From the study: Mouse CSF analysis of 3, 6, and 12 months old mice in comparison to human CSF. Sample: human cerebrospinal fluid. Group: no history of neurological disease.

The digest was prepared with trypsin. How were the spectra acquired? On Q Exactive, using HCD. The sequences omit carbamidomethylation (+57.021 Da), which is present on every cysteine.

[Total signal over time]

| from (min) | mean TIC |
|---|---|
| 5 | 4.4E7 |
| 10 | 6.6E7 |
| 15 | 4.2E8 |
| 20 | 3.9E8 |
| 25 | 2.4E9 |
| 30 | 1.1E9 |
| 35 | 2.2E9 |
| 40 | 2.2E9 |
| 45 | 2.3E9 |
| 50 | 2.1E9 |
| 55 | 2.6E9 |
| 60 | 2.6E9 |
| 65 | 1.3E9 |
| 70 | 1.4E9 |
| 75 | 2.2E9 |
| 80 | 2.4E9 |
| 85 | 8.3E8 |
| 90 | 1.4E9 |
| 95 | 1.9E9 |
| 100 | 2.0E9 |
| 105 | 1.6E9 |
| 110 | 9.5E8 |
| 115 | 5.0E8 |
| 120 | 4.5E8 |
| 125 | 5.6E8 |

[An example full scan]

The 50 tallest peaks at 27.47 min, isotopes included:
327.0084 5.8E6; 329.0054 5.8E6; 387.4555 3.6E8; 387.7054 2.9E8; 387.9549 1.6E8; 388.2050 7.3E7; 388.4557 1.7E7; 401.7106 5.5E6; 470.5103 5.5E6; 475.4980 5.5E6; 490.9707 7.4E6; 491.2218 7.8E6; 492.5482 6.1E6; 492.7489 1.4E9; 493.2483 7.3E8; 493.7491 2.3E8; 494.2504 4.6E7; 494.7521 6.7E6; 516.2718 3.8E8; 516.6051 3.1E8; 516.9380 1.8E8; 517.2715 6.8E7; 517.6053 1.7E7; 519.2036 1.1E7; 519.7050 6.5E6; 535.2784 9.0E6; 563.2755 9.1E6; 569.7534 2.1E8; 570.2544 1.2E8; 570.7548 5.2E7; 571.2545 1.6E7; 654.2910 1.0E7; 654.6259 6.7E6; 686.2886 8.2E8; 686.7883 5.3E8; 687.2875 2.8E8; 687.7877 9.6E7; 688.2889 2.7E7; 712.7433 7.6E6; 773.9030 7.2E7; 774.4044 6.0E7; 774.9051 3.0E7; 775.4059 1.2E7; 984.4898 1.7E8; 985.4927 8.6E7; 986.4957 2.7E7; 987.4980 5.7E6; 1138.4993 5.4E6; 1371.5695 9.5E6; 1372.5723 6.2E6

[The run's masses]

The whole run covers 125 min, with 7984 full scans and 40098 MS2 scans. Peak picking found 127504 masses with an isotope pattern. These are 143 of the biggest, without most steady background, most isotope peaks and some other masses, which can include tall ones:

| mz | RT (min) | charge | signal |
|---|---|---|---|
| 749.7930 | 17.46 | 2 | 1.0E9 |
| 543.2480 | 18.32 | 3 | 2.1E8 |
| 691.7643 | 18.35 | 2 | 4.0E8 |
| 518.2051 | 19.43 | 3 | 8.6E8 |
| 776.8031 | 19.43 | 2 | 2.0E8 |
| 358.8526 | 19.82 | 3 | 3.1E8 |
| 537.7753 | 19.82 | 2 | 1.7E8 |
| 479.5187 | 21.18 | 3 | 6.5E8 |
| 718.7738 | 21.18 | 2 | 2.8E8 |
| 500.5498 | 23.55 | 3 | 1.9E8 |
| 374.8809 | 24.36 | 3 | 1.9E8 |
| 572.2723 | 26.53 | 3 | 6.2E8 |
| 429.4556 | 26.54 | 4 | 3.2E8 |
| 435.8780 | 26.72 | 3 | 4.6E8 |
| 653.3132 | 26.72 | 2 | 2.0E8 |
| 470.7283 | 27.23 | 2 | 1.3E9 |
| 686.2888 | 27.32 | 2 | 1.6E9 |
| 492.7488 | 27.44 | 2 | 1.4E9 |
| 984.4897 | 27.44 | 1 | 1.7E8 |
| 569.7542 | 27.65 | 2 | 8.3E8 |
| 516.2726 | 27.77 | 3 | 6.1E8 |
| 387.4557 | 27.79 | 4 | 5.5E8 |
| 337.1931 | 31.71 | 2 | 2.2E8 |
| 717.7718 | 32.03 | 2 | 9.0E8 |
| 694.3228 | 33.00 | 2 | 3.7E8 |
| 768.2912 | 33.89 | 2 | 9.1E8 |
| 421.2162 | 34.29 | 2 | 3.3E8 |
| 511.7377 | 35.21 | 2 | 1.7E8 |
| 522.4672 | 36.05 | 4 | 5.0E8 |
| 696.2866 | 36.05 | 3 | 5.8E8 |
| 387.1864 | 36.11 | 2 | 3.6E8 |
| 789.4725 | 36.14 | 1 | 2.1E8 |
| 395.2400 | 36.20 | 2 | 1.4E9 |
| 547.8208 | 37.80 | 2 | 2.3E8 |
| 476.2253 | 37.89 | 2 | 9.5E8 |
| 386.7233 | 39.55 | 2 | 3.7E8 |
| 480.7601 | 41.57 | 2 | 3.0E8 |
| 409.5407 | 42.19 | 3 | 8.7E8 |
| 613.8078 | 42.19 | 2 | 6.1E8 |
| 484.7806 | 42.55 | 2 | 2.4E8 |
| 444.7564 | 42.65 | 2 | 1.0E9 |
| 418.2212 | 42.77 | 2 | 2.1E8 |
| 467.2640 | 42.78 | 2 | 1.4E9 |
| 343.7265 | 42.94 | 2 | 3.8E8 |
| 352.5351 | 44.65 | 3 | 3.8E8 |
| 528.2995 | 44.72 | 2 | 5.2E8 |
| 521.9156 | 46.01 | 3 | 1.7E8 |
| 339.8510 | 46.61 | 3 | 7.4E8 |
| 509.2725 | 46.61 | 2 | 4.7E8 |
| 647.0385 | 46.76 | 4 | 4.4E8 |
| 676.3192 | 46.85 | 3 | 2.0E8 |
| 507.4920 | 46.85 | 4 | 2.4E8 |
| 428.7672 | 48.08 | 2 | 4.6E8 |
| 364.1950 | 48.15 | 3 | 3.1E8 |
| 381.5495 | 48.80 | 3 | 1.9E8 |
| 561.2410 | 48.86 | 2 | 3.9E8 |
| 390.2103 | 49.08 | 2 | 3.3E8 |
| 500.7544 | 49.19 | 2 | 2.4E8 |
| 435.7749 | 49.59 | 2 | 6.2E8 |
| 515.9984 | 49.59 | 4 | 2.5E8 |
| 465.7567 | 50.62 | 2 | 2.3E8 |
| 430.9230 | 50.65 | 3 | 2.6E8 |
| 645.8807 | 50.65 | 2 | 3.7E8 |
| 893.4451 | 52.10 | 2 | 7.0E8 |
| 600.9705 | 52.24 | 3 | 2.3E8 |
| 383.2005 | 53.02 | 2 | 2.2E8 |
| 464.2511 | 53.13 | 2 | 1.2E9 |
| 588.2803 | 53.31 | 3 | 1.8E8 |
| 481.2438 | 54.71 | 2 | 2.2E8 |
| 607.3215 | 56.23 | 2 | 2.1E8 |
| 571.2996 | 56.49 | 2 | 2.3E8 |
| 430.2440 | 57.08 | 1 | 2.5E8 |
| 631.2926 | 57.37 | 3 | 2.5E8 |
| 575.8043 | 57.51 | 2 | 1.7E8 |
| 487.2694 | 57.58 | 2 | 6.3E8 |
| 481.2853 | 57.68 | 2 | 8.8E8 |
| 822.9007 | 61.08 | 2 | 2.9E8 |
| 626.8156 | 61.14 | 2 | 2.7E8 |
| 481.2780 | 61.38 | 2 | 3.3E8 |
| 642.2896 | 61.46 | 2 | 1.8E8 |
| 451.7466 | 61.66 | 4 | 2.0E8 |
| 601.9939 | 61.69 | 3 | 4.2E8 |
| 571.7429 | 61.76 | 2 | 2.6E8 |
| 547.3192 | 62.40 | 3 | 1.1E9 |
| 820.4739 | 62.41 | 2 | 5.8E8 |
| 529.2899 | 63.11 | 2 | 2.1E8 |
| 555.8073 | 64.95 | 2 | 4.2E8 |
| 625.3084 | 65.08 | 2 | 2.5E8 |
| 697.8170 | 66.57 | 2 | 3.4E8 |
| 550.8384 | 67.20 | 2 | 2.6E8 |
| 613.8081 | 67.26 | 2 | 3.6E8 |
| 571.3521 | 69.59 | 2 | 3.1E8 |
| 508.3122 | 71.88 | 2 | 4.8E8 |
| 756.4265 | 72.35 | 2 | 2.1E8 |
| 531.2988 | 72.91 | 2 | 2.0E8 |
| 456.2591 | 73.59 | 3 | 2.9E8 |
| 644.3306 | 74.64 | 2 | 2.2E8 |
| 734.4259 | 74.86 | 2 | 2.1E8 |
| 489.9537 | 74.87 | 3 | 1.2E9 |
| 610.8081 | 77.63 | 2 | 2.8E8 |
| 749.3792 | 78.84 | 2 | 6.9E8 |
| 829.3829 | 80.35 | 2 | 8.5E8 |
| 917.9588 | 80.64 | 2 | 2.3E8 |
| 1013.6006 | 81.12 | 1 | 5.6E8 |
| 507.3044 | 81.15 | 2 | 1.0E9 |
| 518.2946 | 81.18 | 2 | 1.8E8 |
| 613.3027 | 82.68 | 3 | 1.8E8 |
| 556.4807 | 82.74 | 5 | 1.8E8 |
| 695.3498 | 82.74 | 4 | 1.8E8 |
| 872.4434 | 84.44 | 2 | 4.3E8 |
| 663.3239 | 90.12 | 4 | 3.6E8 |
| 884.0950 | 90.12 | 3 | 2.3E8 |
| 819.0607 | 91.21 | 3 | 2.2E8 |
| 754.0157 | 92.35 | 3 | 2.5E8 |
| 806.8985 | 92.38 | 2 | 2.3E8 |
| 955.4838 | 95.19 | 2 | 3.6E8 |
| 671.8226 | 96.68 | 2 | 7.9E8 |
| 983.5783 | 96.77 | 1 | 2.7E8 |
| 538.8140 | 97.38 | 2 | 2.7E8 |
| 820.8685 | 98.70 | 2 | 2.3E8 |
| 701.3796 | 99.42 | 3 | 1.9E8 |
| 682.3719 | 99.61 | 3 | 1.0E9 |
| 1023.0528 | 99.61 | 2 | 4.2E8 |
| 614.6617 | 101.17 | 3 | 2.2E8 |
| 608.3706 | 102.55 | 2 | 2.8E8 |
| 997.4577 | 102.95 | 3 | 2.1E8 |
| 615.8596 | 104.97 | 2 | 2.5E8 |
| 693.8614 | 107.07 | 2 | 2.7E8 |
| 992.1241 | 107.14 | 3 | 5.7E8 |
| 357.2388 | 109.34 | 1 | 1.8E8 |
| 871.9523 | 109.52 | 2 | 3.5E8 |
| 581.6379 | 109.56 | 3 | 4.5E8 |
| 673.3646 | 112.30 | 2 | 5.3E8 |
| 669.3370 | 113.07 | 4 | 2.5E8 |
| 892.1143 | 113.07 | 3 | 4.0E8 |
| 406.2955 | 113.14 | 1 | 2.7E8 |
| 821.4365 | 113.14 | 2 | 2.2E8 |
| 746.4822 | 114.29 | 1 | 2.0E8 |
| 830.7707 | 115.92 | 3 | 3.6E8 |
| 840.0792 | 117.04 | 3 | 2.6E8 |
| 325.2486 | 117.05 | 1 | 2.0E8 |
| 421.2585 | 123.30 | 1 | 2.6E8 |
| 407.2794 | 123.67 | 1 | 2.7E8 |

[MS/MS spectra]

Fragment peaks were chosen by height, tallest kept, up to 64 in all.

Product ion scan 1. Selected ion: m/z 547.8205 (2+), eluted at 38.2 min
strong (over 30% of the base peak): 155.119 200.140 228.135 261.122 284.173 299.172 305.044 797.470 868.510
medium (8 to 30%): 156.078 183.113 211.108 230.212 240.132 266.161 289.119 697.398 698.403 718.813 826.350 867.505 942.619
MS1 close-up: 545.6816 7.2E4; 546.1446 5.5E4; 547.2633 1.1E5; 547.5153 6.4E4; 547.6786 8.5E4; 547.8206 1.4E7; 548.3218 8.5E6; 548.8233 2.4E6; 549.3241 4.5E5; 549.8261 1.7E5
Candidates, best first:
* NLAVSQVVHK 90%
From: Alpha-1-antichymotrypsin (SERPINA3, P01011)
Ion assignments: 200.14 = a2, 211.11 = b2-NH3, 228.14 = b2, 266.16 = y2-H2O, 284.17 = y2, 299.17 = b3, 697.40 = y6, 867.51 = y8

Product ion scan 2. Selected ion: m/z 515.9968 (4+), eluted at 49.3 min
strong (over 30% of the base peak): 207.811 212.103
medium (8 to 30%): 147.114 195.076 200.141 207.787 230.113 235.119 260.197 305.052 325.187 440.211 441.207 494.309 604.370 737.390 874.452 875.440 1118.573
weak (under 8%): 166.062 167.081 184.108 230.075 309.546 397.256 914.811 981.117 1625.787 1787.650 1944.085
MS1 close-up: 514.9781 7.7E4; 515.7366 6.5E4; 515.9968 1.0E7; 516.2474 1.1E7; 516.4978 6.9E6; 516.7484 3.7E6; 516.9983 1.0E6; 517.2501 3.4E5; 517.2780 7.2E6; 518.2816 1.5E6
Candidates, best first:
* TQPNLDNCPFHDQPHLK 99%
From: Cystatin-C (CST3, P01034)
Ion assignments: 147.11 = y1, 212.10 = b2-H2O, 230.11 = b2, 260.20 = y2, 325.19 = int PNL, 397.26 = y3, 440.21 = int PNLD, 441.21 = b4, 494.31 = y4, 737.39 = y6, 874.45 = y7, 1118.57 = y9

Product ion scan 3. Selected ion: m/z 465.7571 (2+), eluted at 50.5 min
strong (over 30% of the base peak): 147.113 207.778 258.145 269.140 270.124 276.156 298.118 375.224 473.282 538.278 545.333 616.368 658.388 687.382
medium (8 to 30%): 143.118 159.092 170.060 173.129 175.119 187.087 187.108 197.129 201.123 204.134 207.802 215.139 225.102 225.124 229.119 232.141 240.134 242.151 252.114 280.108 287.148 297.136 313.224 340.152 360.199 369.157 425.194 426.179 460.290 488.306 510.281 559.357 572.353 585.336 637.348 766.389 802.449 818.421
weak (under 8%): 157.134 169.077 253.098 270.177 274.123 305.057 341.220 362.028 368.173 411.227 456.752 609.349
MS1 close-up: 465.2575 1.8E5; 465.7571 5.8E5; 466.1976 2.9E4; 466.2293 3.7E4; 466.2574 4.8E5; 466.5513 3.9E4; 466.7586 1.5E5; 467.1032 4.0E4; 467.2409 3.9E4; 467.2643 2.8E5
Candidates, best first:
* QWAGLVEK 99%
From: Apolipoprotein E (APOE, P02649)
Ion assignments: 147.11 = y1, 159.09 = imm(W), 201.12 = int VE-CO, 229.12 = int VE, 242.15 = int AGL, 258.15 = y2-H2O, 276.16 = y2, 287.15 = a2, 297.14 = b2-H2O, 298.12 = b2-NH3, 341.22 = int AGLV, 368.17 = b3-H2O, 369.16 = b3-NH3, 375.22 = y3, 425.19 = b4-H2O, 426.18 = b4-NH3, 456.75 = precursor-H2O²⁺, 488.31 = y4, 538.28 = b5-H2O, 545.33 = y5, 616.37 = y6, 637.35 = b6-H2O, 766.39 = b7-H2O, 802.45 = y7

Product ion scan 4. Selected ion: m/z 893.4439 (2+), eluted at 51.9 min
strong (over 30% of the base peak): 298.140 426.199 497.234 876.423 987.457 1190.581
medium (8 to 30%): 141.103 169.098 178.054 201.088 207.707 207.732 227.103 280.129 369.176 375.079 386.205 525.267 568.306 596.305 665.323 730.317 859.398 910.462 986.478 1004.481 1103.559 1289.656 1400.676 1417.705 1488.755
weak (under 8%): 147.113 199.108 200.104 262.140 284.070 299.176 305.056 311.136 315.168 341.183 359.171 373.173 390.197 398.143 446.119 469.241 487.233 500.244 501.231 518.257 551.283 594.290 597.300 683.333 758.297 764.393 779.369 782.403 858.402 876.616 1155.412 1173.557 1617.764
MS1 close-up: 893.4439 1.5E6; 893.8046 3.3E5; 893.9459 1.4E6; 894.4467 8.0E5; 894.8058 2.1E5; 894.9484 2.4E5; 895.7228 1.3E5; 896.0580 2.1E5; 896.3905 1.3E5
Candidates, best first:
* APEAQVSVQPNFQQDK 99%
From: Prostaglandin-H2 D-isomerase (PTGDS, P41222)
Ion assignments: 141.10 = a2, 147.11 = y1, 169.10 = b2, 199.11 = int PE-CO, 200.10 = int AQ, 201.09 = int EA, 227.10 = int PE, 262.14 = y2, 280.13 = b3-H2O, 298.14 = b3, 315.17 = int QVS, 341.18 = a4, 359.17 = int PNF, 369.18 = b4, 373.17 = y3-NH3, 386.21 = int AQVS, 390.20 = y3, 426.20 = int PEAQ, 469.24 = a5, 487.23 = int QPNF, 497.23 = b5, 500.24 = y4-H2O, 501.23 = y4-NH3, 518.26 = y4, 525.27 = int PEAQV, 568.31 = a6, 596.31 = b6, 665.32 = y5, 683.33 = b7, 730.32 = int PNFQQD, 764.39 = b8-H2O, 779.37 = y6, 782.40 = b8, 858.40 = y7-H2O, 859.40 = y7-NH3, 876.42 = y7, 910.46 = b9, 986.48 = y8-H2O, 987.46 = y8-NH3, 1004.48 = y8, 1103.56 = y9, 1173.56 = y10-NH3, 1190.58 = y10, 1289.66 = y11, 1400.68 = y12-NH3, 1417.71 = y12, 1488.76 = y13

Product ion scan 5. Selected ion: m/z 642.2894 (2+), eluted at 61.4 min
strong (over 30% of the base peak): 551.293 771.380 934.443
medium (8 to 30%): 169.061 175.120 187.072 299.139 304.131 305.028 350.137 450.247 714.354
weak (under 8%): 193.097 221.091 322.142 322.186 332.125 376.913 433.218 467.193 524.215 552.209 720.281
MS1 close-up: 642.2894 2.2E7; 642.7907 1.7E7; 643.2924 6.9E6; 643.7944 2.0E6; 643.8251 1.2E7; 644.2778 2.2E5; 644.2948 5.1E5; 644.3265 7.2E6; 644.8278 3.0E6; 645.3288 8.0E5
Candidates, best first:
* EGYYGYTGAFR 99%
From: Serotransferrin (TF, P02787)
Ion assignments: 169.06 = b2-H2O, 175.12 = y1, 187.07 = b2, 193.10 = int GY-CO, 221.09 = int GY, 322.14 = a3, 322.19 = y2, 332.13 = b3-H2O, 350.14 = b3, 433.22 = y4-NH3, 450.25 = y4, 551.29 = y5, 552.21 = b5-H2O, 714.35 = y6, 771.38 = y7, 934.44 = y8

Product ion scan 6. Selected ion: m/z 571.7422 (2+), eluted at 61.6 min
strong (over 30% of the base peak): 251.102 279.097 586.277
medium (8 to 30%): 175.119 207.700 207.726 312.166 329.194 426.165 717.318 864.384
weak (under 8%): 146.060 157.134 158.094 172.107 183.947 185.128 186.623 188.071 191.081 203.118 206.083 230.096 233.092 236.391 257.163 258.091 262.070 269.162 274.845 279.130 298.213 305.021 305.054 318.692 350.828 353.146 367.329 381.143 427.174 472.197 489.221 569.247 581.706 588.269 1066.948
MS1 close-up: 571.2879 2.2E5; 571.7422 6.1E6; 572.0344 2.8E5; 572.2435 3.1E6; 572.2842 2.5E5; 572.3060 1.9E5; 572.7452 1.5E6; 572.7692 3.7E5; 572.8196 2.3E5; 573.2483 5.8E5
Candidates, best first:
* DYFMPCPGR 99%
From: Hemopexin (HPX, P02790)
Ion assignments: 158.09 = y1-NH3, 175.12 = y1, 230.10 = int PC-CO, 251.10 = a2, 258.09 = int PC, 279.10 = b2, 312.17 = y3-NH3, 329.19 = y3, 426.17 = b3, 472.20 = y4-NH3, 489.22 = y4, 569.25 = y5-NH3, 586.28 = y5, 717.32 = y6, 864.38 = y7

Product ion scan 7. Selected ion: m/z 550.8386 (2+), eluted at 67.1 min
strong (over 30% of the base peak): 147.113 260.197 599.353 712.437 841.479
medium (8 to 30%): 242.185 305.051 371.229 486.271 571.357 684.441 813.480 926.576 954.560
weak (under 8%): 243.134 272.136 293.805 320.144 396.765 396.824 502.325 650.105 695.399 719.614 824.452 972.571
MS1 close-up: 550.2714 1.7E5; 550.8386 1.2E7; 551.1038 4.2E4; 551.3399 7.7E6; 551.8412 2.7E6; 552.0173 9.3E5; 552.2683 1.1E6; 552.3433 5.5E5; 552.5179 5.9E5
Candidates, best first:
* SRLELLELK 99%
From: SH3 domain-containing protein 21 (Sh3d21, Q7TSG5, Mus musculus)
Ion assignments: 147.11 = y1, 242.19 = y2-H2O, 243.13 = int LE, 260.20 = y2, 371.23 = y3-H2O, 486.27 = b4, 502.33 = y4, 571.36 = a5, 599.35 = b5, 684.44 = a6, 712.44 = b6, 813.48 = a7, 824.45 = b7-NH3, 841.48 = b7, 954.56 = b8

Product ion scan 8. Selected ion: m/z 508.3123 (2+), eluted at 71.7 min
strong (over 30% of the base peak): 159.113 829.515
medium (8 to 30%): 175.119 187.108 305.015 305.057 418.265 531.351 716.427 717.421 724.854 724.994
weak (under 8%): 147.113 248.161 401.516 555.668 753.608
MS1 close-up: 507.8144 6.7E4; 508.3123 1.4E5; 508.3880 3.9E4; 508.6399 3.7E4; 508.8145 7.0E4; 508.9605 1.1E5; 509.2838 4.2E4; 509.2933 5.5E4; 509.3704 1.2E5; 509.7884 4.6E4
Candidates, best first:
* SVLGQLGITK 99%
From: Alpha-1-antitrypsin (SERPINA1, P01009)
Ion assignments: 147.11 = y1, 159.11 = a2, 187.11 = b2, 248.16 = y2, 418.27 = y4, 531.35 = y5, 716.43 = y7, 829.52 = y8

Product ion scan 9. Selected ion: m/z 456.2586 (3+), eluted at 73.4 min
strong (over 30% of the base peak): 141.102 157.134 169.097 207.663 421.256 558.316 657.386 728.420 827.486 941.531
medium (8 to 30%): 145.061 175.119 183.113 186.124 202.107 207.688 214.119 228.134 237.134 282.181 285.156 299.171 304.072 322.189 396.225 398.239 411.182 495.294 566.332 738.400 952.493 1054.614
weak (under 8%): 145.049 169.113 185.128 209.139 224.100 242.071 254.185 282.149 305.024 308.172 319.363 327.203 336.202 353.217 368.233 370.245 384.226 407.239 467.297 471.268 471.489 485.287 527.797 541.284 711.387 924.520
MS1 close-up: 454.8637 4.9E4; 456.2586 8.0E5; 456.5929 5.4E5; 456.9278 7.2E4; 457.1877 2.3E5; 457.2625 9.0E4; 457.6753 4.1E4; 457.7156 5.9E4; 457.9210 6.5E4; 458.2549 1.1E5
Candidates, best first:
* GSPAINVAVHVFR 99%
From: Transthyretin (TTR, P02766)
Ion assignments: 141.10 = int PA-CO, 145.06 = b2, 157.13 = int AI-CO, 169.10 = int PA, 175.12 = y1, 185.13 = int AI, 209.14 = int VH-CO, 214.12 = a3, 224.10 = b3-H2O, 228.13 = int IN, 237.13 = int VH, 282.18 = int PAI, 285.16 = int NVA, 299.17 = int AIN, 308.17 = int AVH, 322.19 = y2, 327.20 = int INV, 336.20 = int VHV, 384.23 = int NVAV, 396.23 = int PAIN, 398.24 = int AINV, 407.24 = int VAVH, 421.26 = y3, 471.27 = y8²⁺, 495.29 = int PAINV, 541.28 = y4-NH3, 558.32 = y4, 566.33 = int PAINVA, 657.39 = y5, 711.39 = y6-NH3, 728.42 = y6, 827.49 = y7, 941.53 = y8, 1054.61 = y9

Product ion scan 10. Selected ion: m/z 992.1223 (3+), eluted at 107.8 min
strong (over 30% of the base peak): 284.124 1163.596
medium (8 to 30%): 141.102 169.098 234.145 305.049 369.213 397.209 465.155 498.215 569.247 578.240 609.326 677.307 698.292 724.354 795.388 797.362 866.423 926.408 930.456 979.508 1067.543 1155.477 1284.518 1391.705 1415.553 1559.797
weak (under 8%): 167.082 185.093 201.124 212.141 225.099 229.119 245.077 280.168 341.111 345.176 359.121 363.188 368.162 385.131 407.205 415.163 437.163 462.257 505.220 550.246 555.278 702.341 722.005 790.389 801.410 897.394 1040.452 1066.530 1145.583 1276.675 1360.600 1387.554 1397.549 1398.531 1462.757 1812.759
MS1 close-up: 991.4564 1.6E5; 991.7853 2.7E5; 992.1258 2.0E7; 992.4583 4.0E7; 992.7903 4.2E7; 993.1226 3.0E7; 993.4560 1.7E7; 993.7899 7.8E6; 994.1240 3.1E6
Candidates, best first:
* SHCIAEVENDEMPADLPSLAADFVESK 99%
From: Albumin (ALB, P02768)
Ion assignments: 141.10 = int PA-CO, 167.08 = int PS-H2O, 169.10 = int PA, 185.09 = int PS, 201.12 = int SL, 225.10 = b2, 229.12 = int EV, 234.15 = y2, 245.08 = int DE, 284.12 = int PAD, 341.11 = int END-H2O, 345.18 = y3-H2O, 359.12 = int END, 363.19 = y3, 369.21 = int PSLA, 385.13 = b3, 397.21 = int PADL, 415.16 = int MPAD, 462.26 = y4, 498.22 = b4, 555.28 = int PSLAAD, 569.25 = b5, 578.24 = b10²⁺, 609.33 = y5, 698.29 = b6, 724.35 = y6, 795.39 = y7, 797.36 = b7, 866.42 = y8, 926.41 = b8, 979.51 = y9, 1040.45 = b9, 1066.53 = y10, 1145.58 = y11-H2O, 1155.48 = b10, 1163.60 = y11, 1276.68 = y12, 1284.52 = b11, 1391.71 = y13, 1397.55 = b12-H2O, 1398.53 = b12-NH3, 1415.55 = b12, 1462.76 = y14, 1559.80 = y15

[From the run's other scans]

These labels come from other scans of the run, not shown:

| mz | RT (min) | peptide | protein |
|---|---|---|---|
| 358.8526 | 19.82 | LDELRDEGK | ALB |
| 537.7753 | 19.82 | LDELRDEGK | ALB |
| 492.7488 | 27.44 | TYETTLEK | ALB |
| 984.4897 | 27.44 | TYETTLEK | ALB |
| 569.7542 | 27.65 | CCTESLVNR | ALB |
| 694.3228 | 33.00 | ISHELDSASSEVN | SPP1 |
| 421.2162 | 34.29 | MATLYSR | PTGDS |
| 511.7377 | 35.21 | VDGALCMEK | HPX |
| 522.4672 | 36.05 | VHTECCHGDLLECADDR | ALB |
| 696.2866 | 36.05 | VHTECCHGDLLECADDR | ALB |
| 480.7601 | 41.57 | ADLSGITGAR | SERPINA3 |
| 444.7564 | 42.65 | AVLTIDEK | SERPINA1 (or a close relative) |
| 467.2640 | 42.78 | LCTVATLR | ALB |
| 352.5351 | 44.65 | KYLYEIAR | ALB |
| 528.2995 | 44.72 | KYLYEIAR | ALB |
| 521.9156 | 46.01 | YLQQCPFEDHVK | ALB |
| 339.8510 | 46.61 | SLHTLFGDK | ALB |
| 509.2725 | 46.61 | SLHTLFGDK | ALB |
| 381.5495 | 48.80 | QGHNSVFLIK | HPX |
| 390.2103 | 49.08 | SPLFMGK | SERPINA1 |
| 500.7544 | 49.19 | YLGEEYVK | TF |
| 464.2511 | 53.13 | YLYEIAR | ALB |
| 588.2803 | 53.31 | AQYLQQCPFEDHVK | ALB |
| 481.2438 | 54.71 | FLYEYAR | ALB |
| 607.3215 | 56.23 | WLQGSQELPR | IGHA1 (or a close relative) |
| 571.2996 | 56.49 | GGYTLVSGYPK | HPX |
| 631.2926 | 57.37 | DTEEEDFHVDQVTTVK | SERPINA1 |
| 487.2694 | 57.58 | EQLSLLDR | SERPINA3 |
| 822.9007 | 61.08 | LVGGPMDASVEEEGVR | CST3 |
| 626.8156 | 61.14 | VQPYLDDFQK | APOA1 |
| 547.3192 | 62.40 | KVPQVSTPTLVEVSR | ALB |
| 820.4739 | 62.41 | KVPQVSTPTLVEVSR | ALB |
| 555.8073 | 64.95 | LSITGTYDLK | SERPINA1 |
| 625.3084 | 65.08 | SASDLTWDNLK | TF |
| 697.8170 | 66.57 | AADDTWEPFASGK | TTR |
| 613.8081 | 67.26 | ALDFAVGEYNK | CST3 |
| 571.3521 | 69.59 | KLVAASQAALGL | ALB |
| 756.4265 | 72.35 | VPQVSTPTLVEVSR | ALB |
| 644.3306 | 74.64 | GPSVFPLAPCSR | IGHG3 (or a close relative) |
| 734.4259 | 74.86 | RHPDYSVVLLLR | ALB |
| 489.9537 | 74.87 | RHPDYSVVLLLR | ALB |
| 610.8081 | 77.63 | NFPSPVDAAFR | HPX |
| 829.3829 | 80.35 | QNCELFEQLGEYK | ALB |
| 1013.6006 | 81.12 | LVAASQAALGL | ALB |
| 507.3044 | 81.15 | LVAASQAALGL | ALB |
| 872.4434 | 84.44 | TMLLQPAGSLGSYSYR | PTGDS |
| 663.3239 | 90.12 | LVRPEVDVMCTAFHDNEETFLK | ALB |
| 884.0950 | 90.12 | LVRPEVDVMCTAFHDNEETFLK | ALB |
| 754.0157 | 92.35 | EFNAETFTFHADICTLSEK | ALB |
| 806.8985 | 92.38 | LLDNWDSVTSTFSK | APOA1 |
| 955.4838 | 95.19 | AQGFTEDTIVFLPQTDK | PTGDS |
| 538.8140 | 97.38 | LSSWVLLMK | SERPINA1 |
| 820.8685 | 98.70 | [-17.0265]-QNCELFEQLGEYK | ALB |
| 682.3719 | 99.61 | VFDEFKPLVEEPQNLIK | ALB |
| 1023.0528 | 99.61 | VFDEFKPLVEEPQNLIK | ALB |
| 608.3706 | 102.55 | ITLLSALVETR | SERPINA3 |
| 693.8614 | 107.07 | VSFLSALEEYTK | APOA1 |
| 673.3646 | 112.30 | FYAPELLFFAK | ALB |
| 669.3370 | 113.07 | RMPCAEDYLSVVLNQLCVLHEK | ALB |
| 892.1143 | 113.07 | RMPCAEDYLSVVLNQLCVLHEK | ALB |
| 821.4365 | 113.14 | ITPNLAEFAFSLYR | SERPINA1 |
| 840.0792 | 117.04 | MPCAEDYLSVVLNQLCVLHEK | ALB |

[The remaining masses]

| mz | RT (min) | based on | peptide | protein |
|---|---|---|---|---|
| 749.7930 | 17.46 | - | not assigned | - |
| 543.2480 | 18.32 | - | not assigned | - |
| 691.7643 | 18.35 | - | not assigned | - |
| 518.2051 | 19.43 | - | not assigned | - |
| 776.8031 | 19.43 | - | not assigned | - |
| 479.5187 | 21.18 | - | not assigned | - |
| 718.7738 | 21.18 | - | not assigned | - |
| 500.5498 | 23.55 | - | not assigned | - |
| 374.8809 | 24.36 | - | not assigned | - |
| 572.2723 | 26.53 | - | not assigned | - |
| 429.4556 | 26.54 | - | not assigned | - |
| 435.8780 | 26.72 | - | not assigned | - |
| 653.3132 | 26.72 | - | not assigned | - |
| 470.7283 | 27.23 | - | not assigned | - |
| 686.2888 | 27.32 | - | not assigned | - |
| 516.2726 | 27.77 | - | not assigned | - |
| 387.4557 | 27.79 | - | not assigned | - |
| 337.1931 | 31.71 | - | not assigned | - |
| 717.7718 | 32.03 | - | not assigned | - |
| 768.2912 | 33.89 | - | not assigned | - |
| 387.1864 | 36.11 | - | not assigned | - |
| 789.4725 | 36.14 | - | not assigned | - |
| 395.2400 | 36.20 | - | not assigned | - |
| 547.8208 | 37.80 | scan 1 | NLAVSQVVHK | SERPINA3 |
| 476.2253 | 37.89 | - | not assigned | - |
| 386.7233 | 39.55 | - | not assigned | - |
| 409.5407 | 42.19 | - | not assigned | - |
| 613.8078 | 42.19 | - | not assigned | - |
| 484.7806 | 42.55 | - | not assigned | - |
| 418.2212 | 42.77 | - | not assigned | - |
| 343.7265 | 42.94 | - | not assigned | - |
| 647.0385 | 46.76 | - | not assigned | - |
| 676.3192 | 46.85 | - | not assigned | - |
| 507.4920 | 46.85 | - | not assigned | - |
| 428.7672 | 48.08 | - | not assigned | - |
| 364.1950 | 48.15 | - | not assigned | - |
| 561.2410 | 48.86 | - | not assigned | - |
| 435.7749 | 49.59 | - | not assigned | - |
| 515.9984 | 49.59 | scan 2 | TQPNLDNCPFHDQPHLK | CST3 |
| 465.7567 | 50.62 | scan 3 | QWAGLVEK | APOE |
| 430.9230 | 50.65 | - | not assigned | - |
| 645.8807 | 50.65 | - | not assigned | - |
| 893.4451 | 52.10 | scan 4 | APEAQVSVQPNFQQDK | PTGDS |
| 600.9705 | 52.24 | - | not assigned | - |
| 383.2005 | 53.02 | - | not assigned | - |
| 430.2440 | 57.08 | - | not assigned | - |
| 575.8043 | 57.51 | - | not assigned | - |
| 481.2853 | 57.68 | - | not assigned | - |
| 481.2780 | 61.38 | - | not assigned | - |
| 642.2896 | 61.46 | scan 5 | EGYYGYTGAFR | TF |
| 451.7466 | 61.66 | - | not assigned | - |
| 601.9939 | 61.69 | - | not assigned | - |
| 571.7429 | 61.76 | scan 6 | DYFMPCPGR | HPX |
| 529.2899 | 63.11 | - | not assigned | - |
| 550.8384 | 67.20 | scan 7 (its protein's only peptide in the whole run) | SRLELLELK | Sh3d21 (rests on one peptide) |
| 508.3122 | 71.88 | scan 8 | SVLGQLGITK | SERPINA1 |
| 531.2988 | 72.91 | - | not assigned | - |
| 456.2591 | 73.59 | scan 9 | GSPAINVAVHVFR | TTR |
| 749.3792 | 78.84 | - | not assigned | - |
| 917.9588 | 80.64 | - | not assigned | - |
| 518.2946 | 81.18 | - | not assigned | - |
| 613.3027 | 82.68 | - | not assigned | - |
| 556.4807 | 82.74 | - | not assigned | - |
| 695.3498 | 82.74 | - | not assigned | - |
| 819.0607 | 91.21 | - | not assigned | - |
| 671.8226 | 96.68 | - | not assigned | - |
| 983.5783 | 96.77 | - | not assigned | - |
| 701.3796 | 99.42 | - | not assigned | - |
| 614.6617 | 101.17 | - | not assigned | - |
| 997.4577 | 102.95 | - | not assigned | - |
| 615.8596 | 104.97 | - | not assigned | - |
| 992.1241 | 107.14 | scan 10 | SHCIAEVENDEMPADLPSLAADFVESK | ALB |
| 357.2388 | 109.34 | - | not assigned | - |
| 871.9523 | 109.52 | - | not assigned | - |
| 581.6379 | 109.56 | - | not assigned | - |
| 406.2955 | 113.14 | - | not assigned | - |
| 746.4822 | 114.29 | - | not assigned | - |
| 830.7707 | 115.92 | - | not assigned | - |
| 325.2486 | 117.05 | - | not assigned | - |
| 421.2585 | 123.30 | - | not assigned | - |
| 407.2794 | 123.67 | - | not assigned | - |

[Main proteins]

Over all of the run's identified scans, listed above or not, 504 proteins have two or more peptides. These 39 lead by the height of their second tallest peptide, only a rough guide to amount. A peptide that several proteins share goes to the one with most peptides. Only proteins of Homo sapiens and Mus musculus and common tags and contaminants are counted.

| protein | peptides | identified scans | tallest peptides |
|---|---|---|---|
| Albumin (ALB, P02768) | 194 | 420 | 1.7E9 1.5E9 1.4E9 |
| Alpha-1-antitrypsin (SERPINA1, P01009) | 60 | 111 | 1.0E9 4.8E8 4.2E8 |
| Trypsin (P00761, Sus scrofa), a common contaminant | 16 | 25 | 5.4E8 4.5E8 2.4E8 |
| Prostaglandin-H2 D-isomerase (PTGDS, P41222) | 31 | 51 | 7.0E8 4.3E8 3.6E8 |
| Alpha-1-antichymotrypsin (SERPINA3, P01011) | 41 | 74 | 6.3E8 3.0E8 2.8E8 |
| Transthyretin (TTR, P02766) | 29 | 50 | 3.4E8 2.9E8 1.3E8 |
| Cystatin-C (CST3, P01034) | 22 | 42 | 3.6E8 2.9E8 2.5E8 |
| Apolipoprotein A-I (APOA1, P02647) | 33 | 54 | 2.7E8 2.7E8 2.3E8 |
| Hemopexin (HPX, P02790) | 48 | 72 | 2.8E8 2.6E8 2.3E8 |
| Serotransferrin (TF, P02787) | 50 | 77 | 2.5E8 2.4E8 1.8E8 |
| Immunoglobulin heavy constant alpha 1 (IGHA1, P01876) | 14 | 21 | 2.9E8 2.1E8 9.6E7 |
| Pigment epithelium-derived factor (SERPINF1, P36955) | 26 | 40 | 1.7E8 1.6E8 1.3E8 |
| Immunoglobulin gamma-1 heavy chain (P0DOX5) | 18 | 28 | 2.4E8 1.6E8 1.1E8 |
| Clusterin (CLU, P10909) | 27 | 44 | 1.6E8 1.3E8 1.2E8 |
| Apolipoprotein E (APOE, P02649) | 22 | 37 | 2.3E8 1.3E8 1.1E8 |
| Alpha-2-HS-glycoprotein (AHSG, P02765) | 10 | 17 | 1.5E8 1.2E8 8.0E7 |
| Haptoglobin (HP, P00738) | 28 | 39 | 1.5E8 1.1E8 7.2E7 |
| Angiotensinogen (AGT, P01019) | 34 | 52 | 1.5E8 1.0E8 9.6E7 |
| Vitamin D-binding protein (GC, P02774) | 38 | 54 | 1.4E8 8.6E7 8.5E7 |
| Dickkopf-related protein 3 (DKK3, Q9UBP4) | 16 | 23 | 1.1E8 8.6E7 6.3E7 |
| Complement C3 (C3, P01024) | 109 | 155 | 9.8E7 8.0E7 7.3E7 |
| Complement C4-B (C4B, P0C0L5) | 93 | 127 | 1.1E8 7.9E7 7.1E7 |
| Kallikrein-6 (KLK6, Q92876) | 15 | 23 | 8.0E7 6.9E7 6.4E7 |
| Plasma protease C1 inhibitor (SERPING1, P05155) | 20 | 26 | 8.0E7 6.6E7 6.1E7 |
| Autotaxin (ENPP2, Q13822) | 37 | 54 | 6.1E7 5.6E7 4.1E7 |
| Antithrombin-III (SERPINC1, P01008) | 28 | 44 | 7.3E7 5.6E7 4.8E7 |
| Osteopontin (SPP1, P10451) | 26 | 36 | 3.7E8 5.3E7 4.5E7 |
| Alpha-2-macroglobulin (A2M, P01023) | 59 | 83 | 6.1E7 5.1E7 4.2E7 |
| Apolipoprotein D (APOD, P05090) | 7 | 9 | 4.8E7 4.2E7 2.8E7 |
| Apolipoprotein A-II (APOA2, P02652) | 11 | 15 | 1.1E8 4.1E7 2.5E7 |
| Gelsolin (GSN, P06396) | 35 | 45 | 4.3E7 4.0E7 3.7E7 |
| Beta-Ala-His dipeptidase (CNDP1, Q96KN2) | 28 | 36 | 3.7E7 3.6E7 3.0E7 |
| Ceruloplasmin (CP, P00450) | 47 | 58 | 5.2E7 3.4E7 3.2E7 |
| Kininogen-1 (KNG1, P01042) | 16 | 20 | 3.1E7 3.1E7 3.1E7 |
| Insulin-like growth factor-binding protein 7 (IGFBP7, Q16270) | 10 | 12 | 5.5E7 2.9E7 2.5E7 |
| Insulin-like growth factor-binding protein 2 (IGFBP2, P18065) | 9 | 12 | 3.9E7 2.9E7 2.1E7 |
| Immunoglobulin heavy constant gamma 3 (IGHG3, P01860) | 6 | 8 | 2.2E8 2.8E7 1.2E7 |
| Complement factor B (CFB, P00751) | 24 | 33 | 6.0E7 2.7E7 2.2E7 |
| SPARC-like protein 1 (SPARCL1, Q14515) | 25 | 35 | 4.3E7 2.5E7 1.5E7 |

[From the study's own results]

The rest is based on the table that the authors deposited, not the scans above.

## Proteins in human cerebrospinal fluid from adults without neurological disease (rows 1–239 of 718)

Cerebrospinal fluid was collected from adult subjects with no recent head injury, stroke, haemorrhage, infection, inflammation or degenerative neurological disease, as a human reference for mouse CSF. Small volumes were digested with trypsin without depletion of abundant proteins and analysed by label-free mass spectrometry. CSF is the only body fluid in direct contact with the brain. Its proteins come partly from blood across the barriers and partly from brain cells and the choroid plexus.

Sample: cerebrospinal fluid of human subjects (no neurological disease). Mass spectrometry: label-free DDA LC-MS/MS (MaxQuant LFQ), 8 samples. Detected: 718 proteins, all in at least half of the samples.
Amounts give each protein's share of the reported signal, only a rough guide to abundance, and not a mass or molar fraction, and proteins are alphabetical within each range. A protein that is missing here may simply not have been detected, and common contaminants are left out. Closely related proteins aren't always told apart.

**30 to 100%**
• ALB – Albumin

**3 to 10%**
• APOA1 – Apolipoprotein A-I
• APOE – Apolipoprotein E
• SERPINA1 – Alpha-1-antitrypsin
• TF – Serotransferrin

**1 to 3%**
• AGT – Angiotensinogen
• APOA4 – Apolipoprotein A-IV
• C3 – Complement C3
• CLU – Clusterin
• CP – Ceruloplasmin
• CST3 – Cystatin-C
• GC – Vitamin D-binding protein
• GSN – Gelsolin
• HPX – Hemopexin
• PTGDS – Prostaglandin-H2 D-isomerase
• SERPINA3 – Alpha-1-antichymotrypsin
• TTR – Transthyretin

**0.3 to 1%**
• A2M – Alpha-2-macroglobulin
• AHSG – Alpha-2-HS-glycoprotein
• APLP1 – Amyloid beta precursor like protein 1
• APOA2 – Apolipoprotein A-II
• APP – Amyloid-beta precursor protein
• B2M – Beta-2-microglobulin
• B4GAT1 – Beta-1,4-glucuronyltransferase 1
• CFB – Complement factor B
• CHGA – Chromogranin-A
• CHGB – Secretogranin-1
• CLSTN1 – Calsyntenin-1
• CNDP1 – Beta-Ala-His dipeptidase
• DKK3 – Dickkopf-related protein 3
• EFEMP1 – EGF-containing fibulin-like extracellular matrix protein 1
• ENPP2 – Autotaxin
• FBLN1 – Fibulin-1
• FN1 – Fibronectin
• IGHG1 – Immunoglobulin heavy constant gamma 1
• KLK6 – Kallikrein-6
• KNG1 – Kininogen-1
• PLG – Plasminogen
• SERPINC1 – Antithrombin-III
• SERPINF1 – Pigment epithelium-derived factor
• SERPING1 – Plasma protease C1 inhibitor
• SPARCL1 – SPARC-like protein 1
• SPP1 – Osteopontin

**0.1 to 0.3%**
• A1BG – Alpha-1B-glycoprotein
• AFM – Afamin
• AMBP – Protein AMBP
• APLP2 – Amyloid beta precursor like protein 2
• APOD – Apolipoprotein D
• APOH – Beta-2-glycoprotein 1
• C1R – Complement C1r subcomponent
• C1S – Complement C1s subcomponent
• C4B – Complement C4-B
• C7 – Complement component C7
• C9 – Complement component C9
• CD14 – Monocyte differentiation antigen CD14
• CD59 – CD59 glycoprotein
• CFH – Complement factor H
• CFI – Complement factor I
• CHL1 – Neural cell adhesion molecule L1-like protein
• CLEC3B – Tetranectin
• CNTN1 – Contactin-1
• COL6A1 – Collagen alpha-1(VI) chain
• CPE – Carboxypeptidase E
• CTSD – Cathepsin D
• DAG1 – Dystroglycan 1
• F2 – Prothrombin
• FAM3C – Protein FAM3C
• FCGBP – IgGFc-binding protein
• FGA – Fibrinogen alpha chain
• FGG – Fibrinogen gamma chain
• GM2A – Ganglioside GM2 activator
• HP – Haptoglobin
• HRG – Histidine-rich glycoprotein
• IGFBP2 – Insulin-like growth factor-binding protein 2
• IGFBP6 – Insulin-like growth factor-binding protein 6
• IGFBP7 – Insulin-like growth factor-binding protein 7
• IGHA1 – Immunoglobulin heavy constant alpha 1
• IGHG2 – Immunoglobulin heavy constant gamma 2
• IGHG3 – Immunoglobulin heavy constant gamma 3
• IGKC – Immunoglobulin kappa constant
• ITIH2 – Inter-alpha-trypsin inhibitor heavy chain H2
• ITIH4 – Inter-alpha-trypsin inhibitor heavy chain H4
• NCAM1 – Neural cell adhesion molecule 1
• NELL2 – Protein kinase C-binding protein NELL2
• NRCAM – Neuronal cell adhesion molecule
• OGN – Mimecan
• PCSK1N – ProSAAS
• PLTP – Phospholipid transfer protein
• PROS1 – Vitamin K-dependent protein S
• PSAP – Prosaposin
• SCG2 – Secretogranin-2
• SCG3 – Secretogranin-3
• SERPIND1 – Heparin cofactor 2
• SERPINF2 – Alpha-2-antiplasmin
• VGF – Neurosecretory protein VGF
• VTN – Vitronectin

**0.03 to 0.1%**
• ACTB/ACTG1 – Actin, cytoplasmic 1
• APOC1 – Apolipoprotein C-I
• APOC3 – Apolipoprotein C-III
• ATP6AP1 – V-type proton ATPase subunit S1
• BCAN – Brevican core protein
• BTD – Biotinidase
• C16orf89 – UPF0764 protein C16orf89
• C1QB – Complement C1q subcomponent subunit B
• C1QC – Complement C1q subcomponent subunit C
• C2 – Complement C2
• C4A – Complement C4-A
• C5 – Complement C5
• C8A – Complement component C8 alpha chain
• C8B – Complement component C8 beta chain
• CACNA2D1 – Voltage-dependent calcium channel subunit alpha-2/delta-1
• CADM3 – Cell adhesion molecule 3
• CD44 – CD44 antigen
• CDH13 – Cadherin-13
• CDH2 – Cadherin-2
• CFD – Complement factor D
• CNTN2 – Contactin-2
• COL1A1 – Collagen alpha-1(I) chain
• CRTAC1 – Cartilage acidic protein 1
• CTSB – Cathepsin B
• ECM1 – Extracellular matrix protein 1
• EPHA4 – Ephrin type-A receptor 4
• F12 – Coagulation factor XII
• F5 – Coagulation factor V
• FAT2 – Protocadherin Fat 2
• FGB – Fibrinogen beta chain
• GPX3 – Glutathione peroxidase 3
• HBA1 – Hemoglobin subunit alpha
• HSPG2 – Basement membrane-specific heparan sulfate proteoglycan core protein
• IGF2 – Insulin-like growth factor 2
• IGFBP4 – Insulin-like growth factor-binding protein 4
• IGSF8 – Immunoglobulin superfamily member 8
• ITIH1 – Inter-alpha-trypsin inhibitor heavy chain H1
• LGALS3BP – Galectin-3-binding protein
• LRG1 – Leucine-rich alpha-2-glycoprotein
• LUM – Lumican
• LY6H – Lymphocyte antigen 6H
• MEGF8 – Multiple epidermal growth factor-like domains protein 8
• MMP2 – 72 kDa type IV collagenase
• NBL1 – Neuroblastoma suppressor of tumorigenicity 1
• NCAN – Neurocan core protein
• NEGR1 – Neuronal growth regulator 1
• NPC2 – NPC intracellular cholesterol transporter 2
• NPTX1 – Neuronal pentraxin-1
• NPTXR – Neuronal pentraxin receptor
• NRXN1 – Neurexin-1
• NRXN2 – Neurexin-2
• NRXN3 – Neurexin-3
• NTM – Neurotrimin
• OMG – Oligodendrocyte-myelin glycoprotein
• ORM1 – Alpha-1-acid glycoprotein 1
• PAM – Peptidyl-glycine alpha-amidating monooxygenase
• PCOLCE – Procollagen C-endopeptidase enhancer 1
• PEBP1 – Phosphatidylethanolamine-binding protein 1
• PEBP4 – Phosphatidylethanolamine-binding protein 4
• PGLYRP2 – N-acetylmuramoyl-L-alanine amidase
• PIK3IP1 – Phosphoinositide-3-kinase-interacting protein 1
• PKM – Pyruvate kinase PKM
• PLXDC2 – Plexin domain-containing protein 2
• PON1 – Serum paraoxonase/arylesterase 1
• PTPRZ1 – Receptor-type tyrosine-protein phosphatase zeta
• RBP4 – Retinol-binding protein 4
• RELN – Reelin
• RNASE1 – Ribonuclease pancreatic
• RNASET2 – Ribonuclease T2
• SCG5 – Neuroendocrine protein 7B2
• SEMA7A – Semaphorin-7A
• SERPINA4 – Kallistatin
• SERPINA6 – Corticosteroid-binding globulin
• SERPINI1 – Neuroserpin
• SOD1 – Superoxide dismutase [Cu-Zn]
• SOD3 – Extracellular superoxide dismutase [Cu-Zn]
• SPARC – SPARC
• THY1 – Thy-1 membrane glycoprotein
• TIMP1 – Metalloproteinase inhibitor 1
• TIMP2 – Metalloproteinase inhibitor 2

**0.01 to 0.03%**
• ALDOA – Fructose-bisphosphate aldolase A
• ALDOC – Fructose-bisphosphate aldolase C
• APOB – Apolipoprotein B-100
• AZGP1 – Zinc-alpha-2-glycoprotein
• C1QA – Complement C1q subcomponent subunit A
• C6 – Complement component C6
• C8G – Complement component C8 gamma chain
• CADM1 – Cell adhesion molecule 1
• CALR – Calreticulin
• CCN3 – CCN family member 3
• CD163 – Scavenger receptor cysteine-rich type 1 protein M130
• CNTNAP4 – Contactin-associated protein-like 4
• COL18A1 – Collagen alpha-1(XVIII) chain
• COL6A3 – Collagen alpha-3(VI) chain
• CSF1 – Macrophage colony-stimulating factor 1
• CUTA – Protein CutA
• DBI – Acyl-CoA-binding protein
• ECM2 – Extracellular matrix protein 2
• FBLN2 – Fibulin-2
• FBLN5 – Fibulin-5
• FSTL1 – Follistatin-related protein 1
• FUCA2 – Plasma alpha-L-fucosidase
• GOT1 – Aspartate aminotransferase, cytoplasmic
• GRIA4 – Glutamate receptor 4
• IGFALS – Insulin-like growth factor-binding protein complex acid labile subunit
• IGFBP5 – Insulin-like growth factor-binding protein 5
• IGHM – Immunoglobulin heavy constant mu
• IGLC3/IGLC2/IGLC6 – Immunoglobulin lambda constant 3
• IL6ST – Interleukin-6 receptor subunit beta
• ISLR – Immunoglobulin superfamily containing leucine-rich repeat protein
• ITIH5 – Inter-alpha-trypsin inhibitor heavy chain H5
• ITM2B – Integral membrane protein 2B
• KLKB1 – Plasma kallikrein
• LCAT – Phosphatidylcholine-sterol acyltransferase
• LDHB – L-lactate dehydrogenase B chain
• LRP1 – Prolow-density lipoprotein receptor-related protein 1
• LRRC4B – Leucine-rich repeat-containing protein 4B
• LSAMP – Limbic system-associated membrane protein
• LTBP4 – Latent-transforming growth factor beta-binding protein 4
• MAN2A2 – Alpha-mannosidase 2x
• MEGF10 – Multiple epidermal growth factor-like domains protein 10
• NCAM2 – Neural cell adhesion molecule 2
• NFASC – Neurofascin
• NUCB1 – Nucleobindin-1
• OMD – Osteomodulin
• ORM2 – Alpha-1-acid glycoprotein 2
• PI16 – Peptidase inhibitor 16
• POMGNT1 – Protein O-linked-mannose beta-1,2-N-acetylglucosaminyltransferase 1
• PRNP – Major prion protein
• PTPRN2 – Receptor-type tyrosine-protein phosphatase N2
• RARRES2 – Retinoic acid receptor responder protein 2
• SAA4 – Serum amyloid A-4 protein
• SCRG1 – Scrapie-responsive protein 1
• SELENOP – Selenoprotein P
• SEZ6L – Seizure 6-like protein
• SEZ6L2 – Seizure 6-like protein 2
• SPOCK1 – Testican-1
• TGFBI – Transforming growth factor-beta-induced protein ig-h3
• TMEM132A – Transmembrane protein 132A
• TMSB4X – Thymosin beta-4
• TPP1 – Tripeptidyl-peptidase 1
• VCAN – Versican core protein
• WFIKKN2 – WAP, Kazal, immunoglobulin, Kunitz and NTR domain-containing protein 2

Albumin leads by a wide margin, followed by other plasma-derived proteins such as alpha-1-antitrypsin, transferrin, apolipoprotein A-I and hemopexin, as expected for undepleted CSF. Proteins made mainly within the brain and its coverings also rank high, including prostaglandin-H2 D-isomerase, cystatin-C, apolipoprotein E and transthyretin, the last secreted by the choroid plexus. Shed neuronal proteins such as APP, APLP1, calsyntenin-1 and contactin-1, and the secretory granins CHGA, CHGB and SCG3, are also detected. Values are each protein's share of the total measured intensity, not concentrations.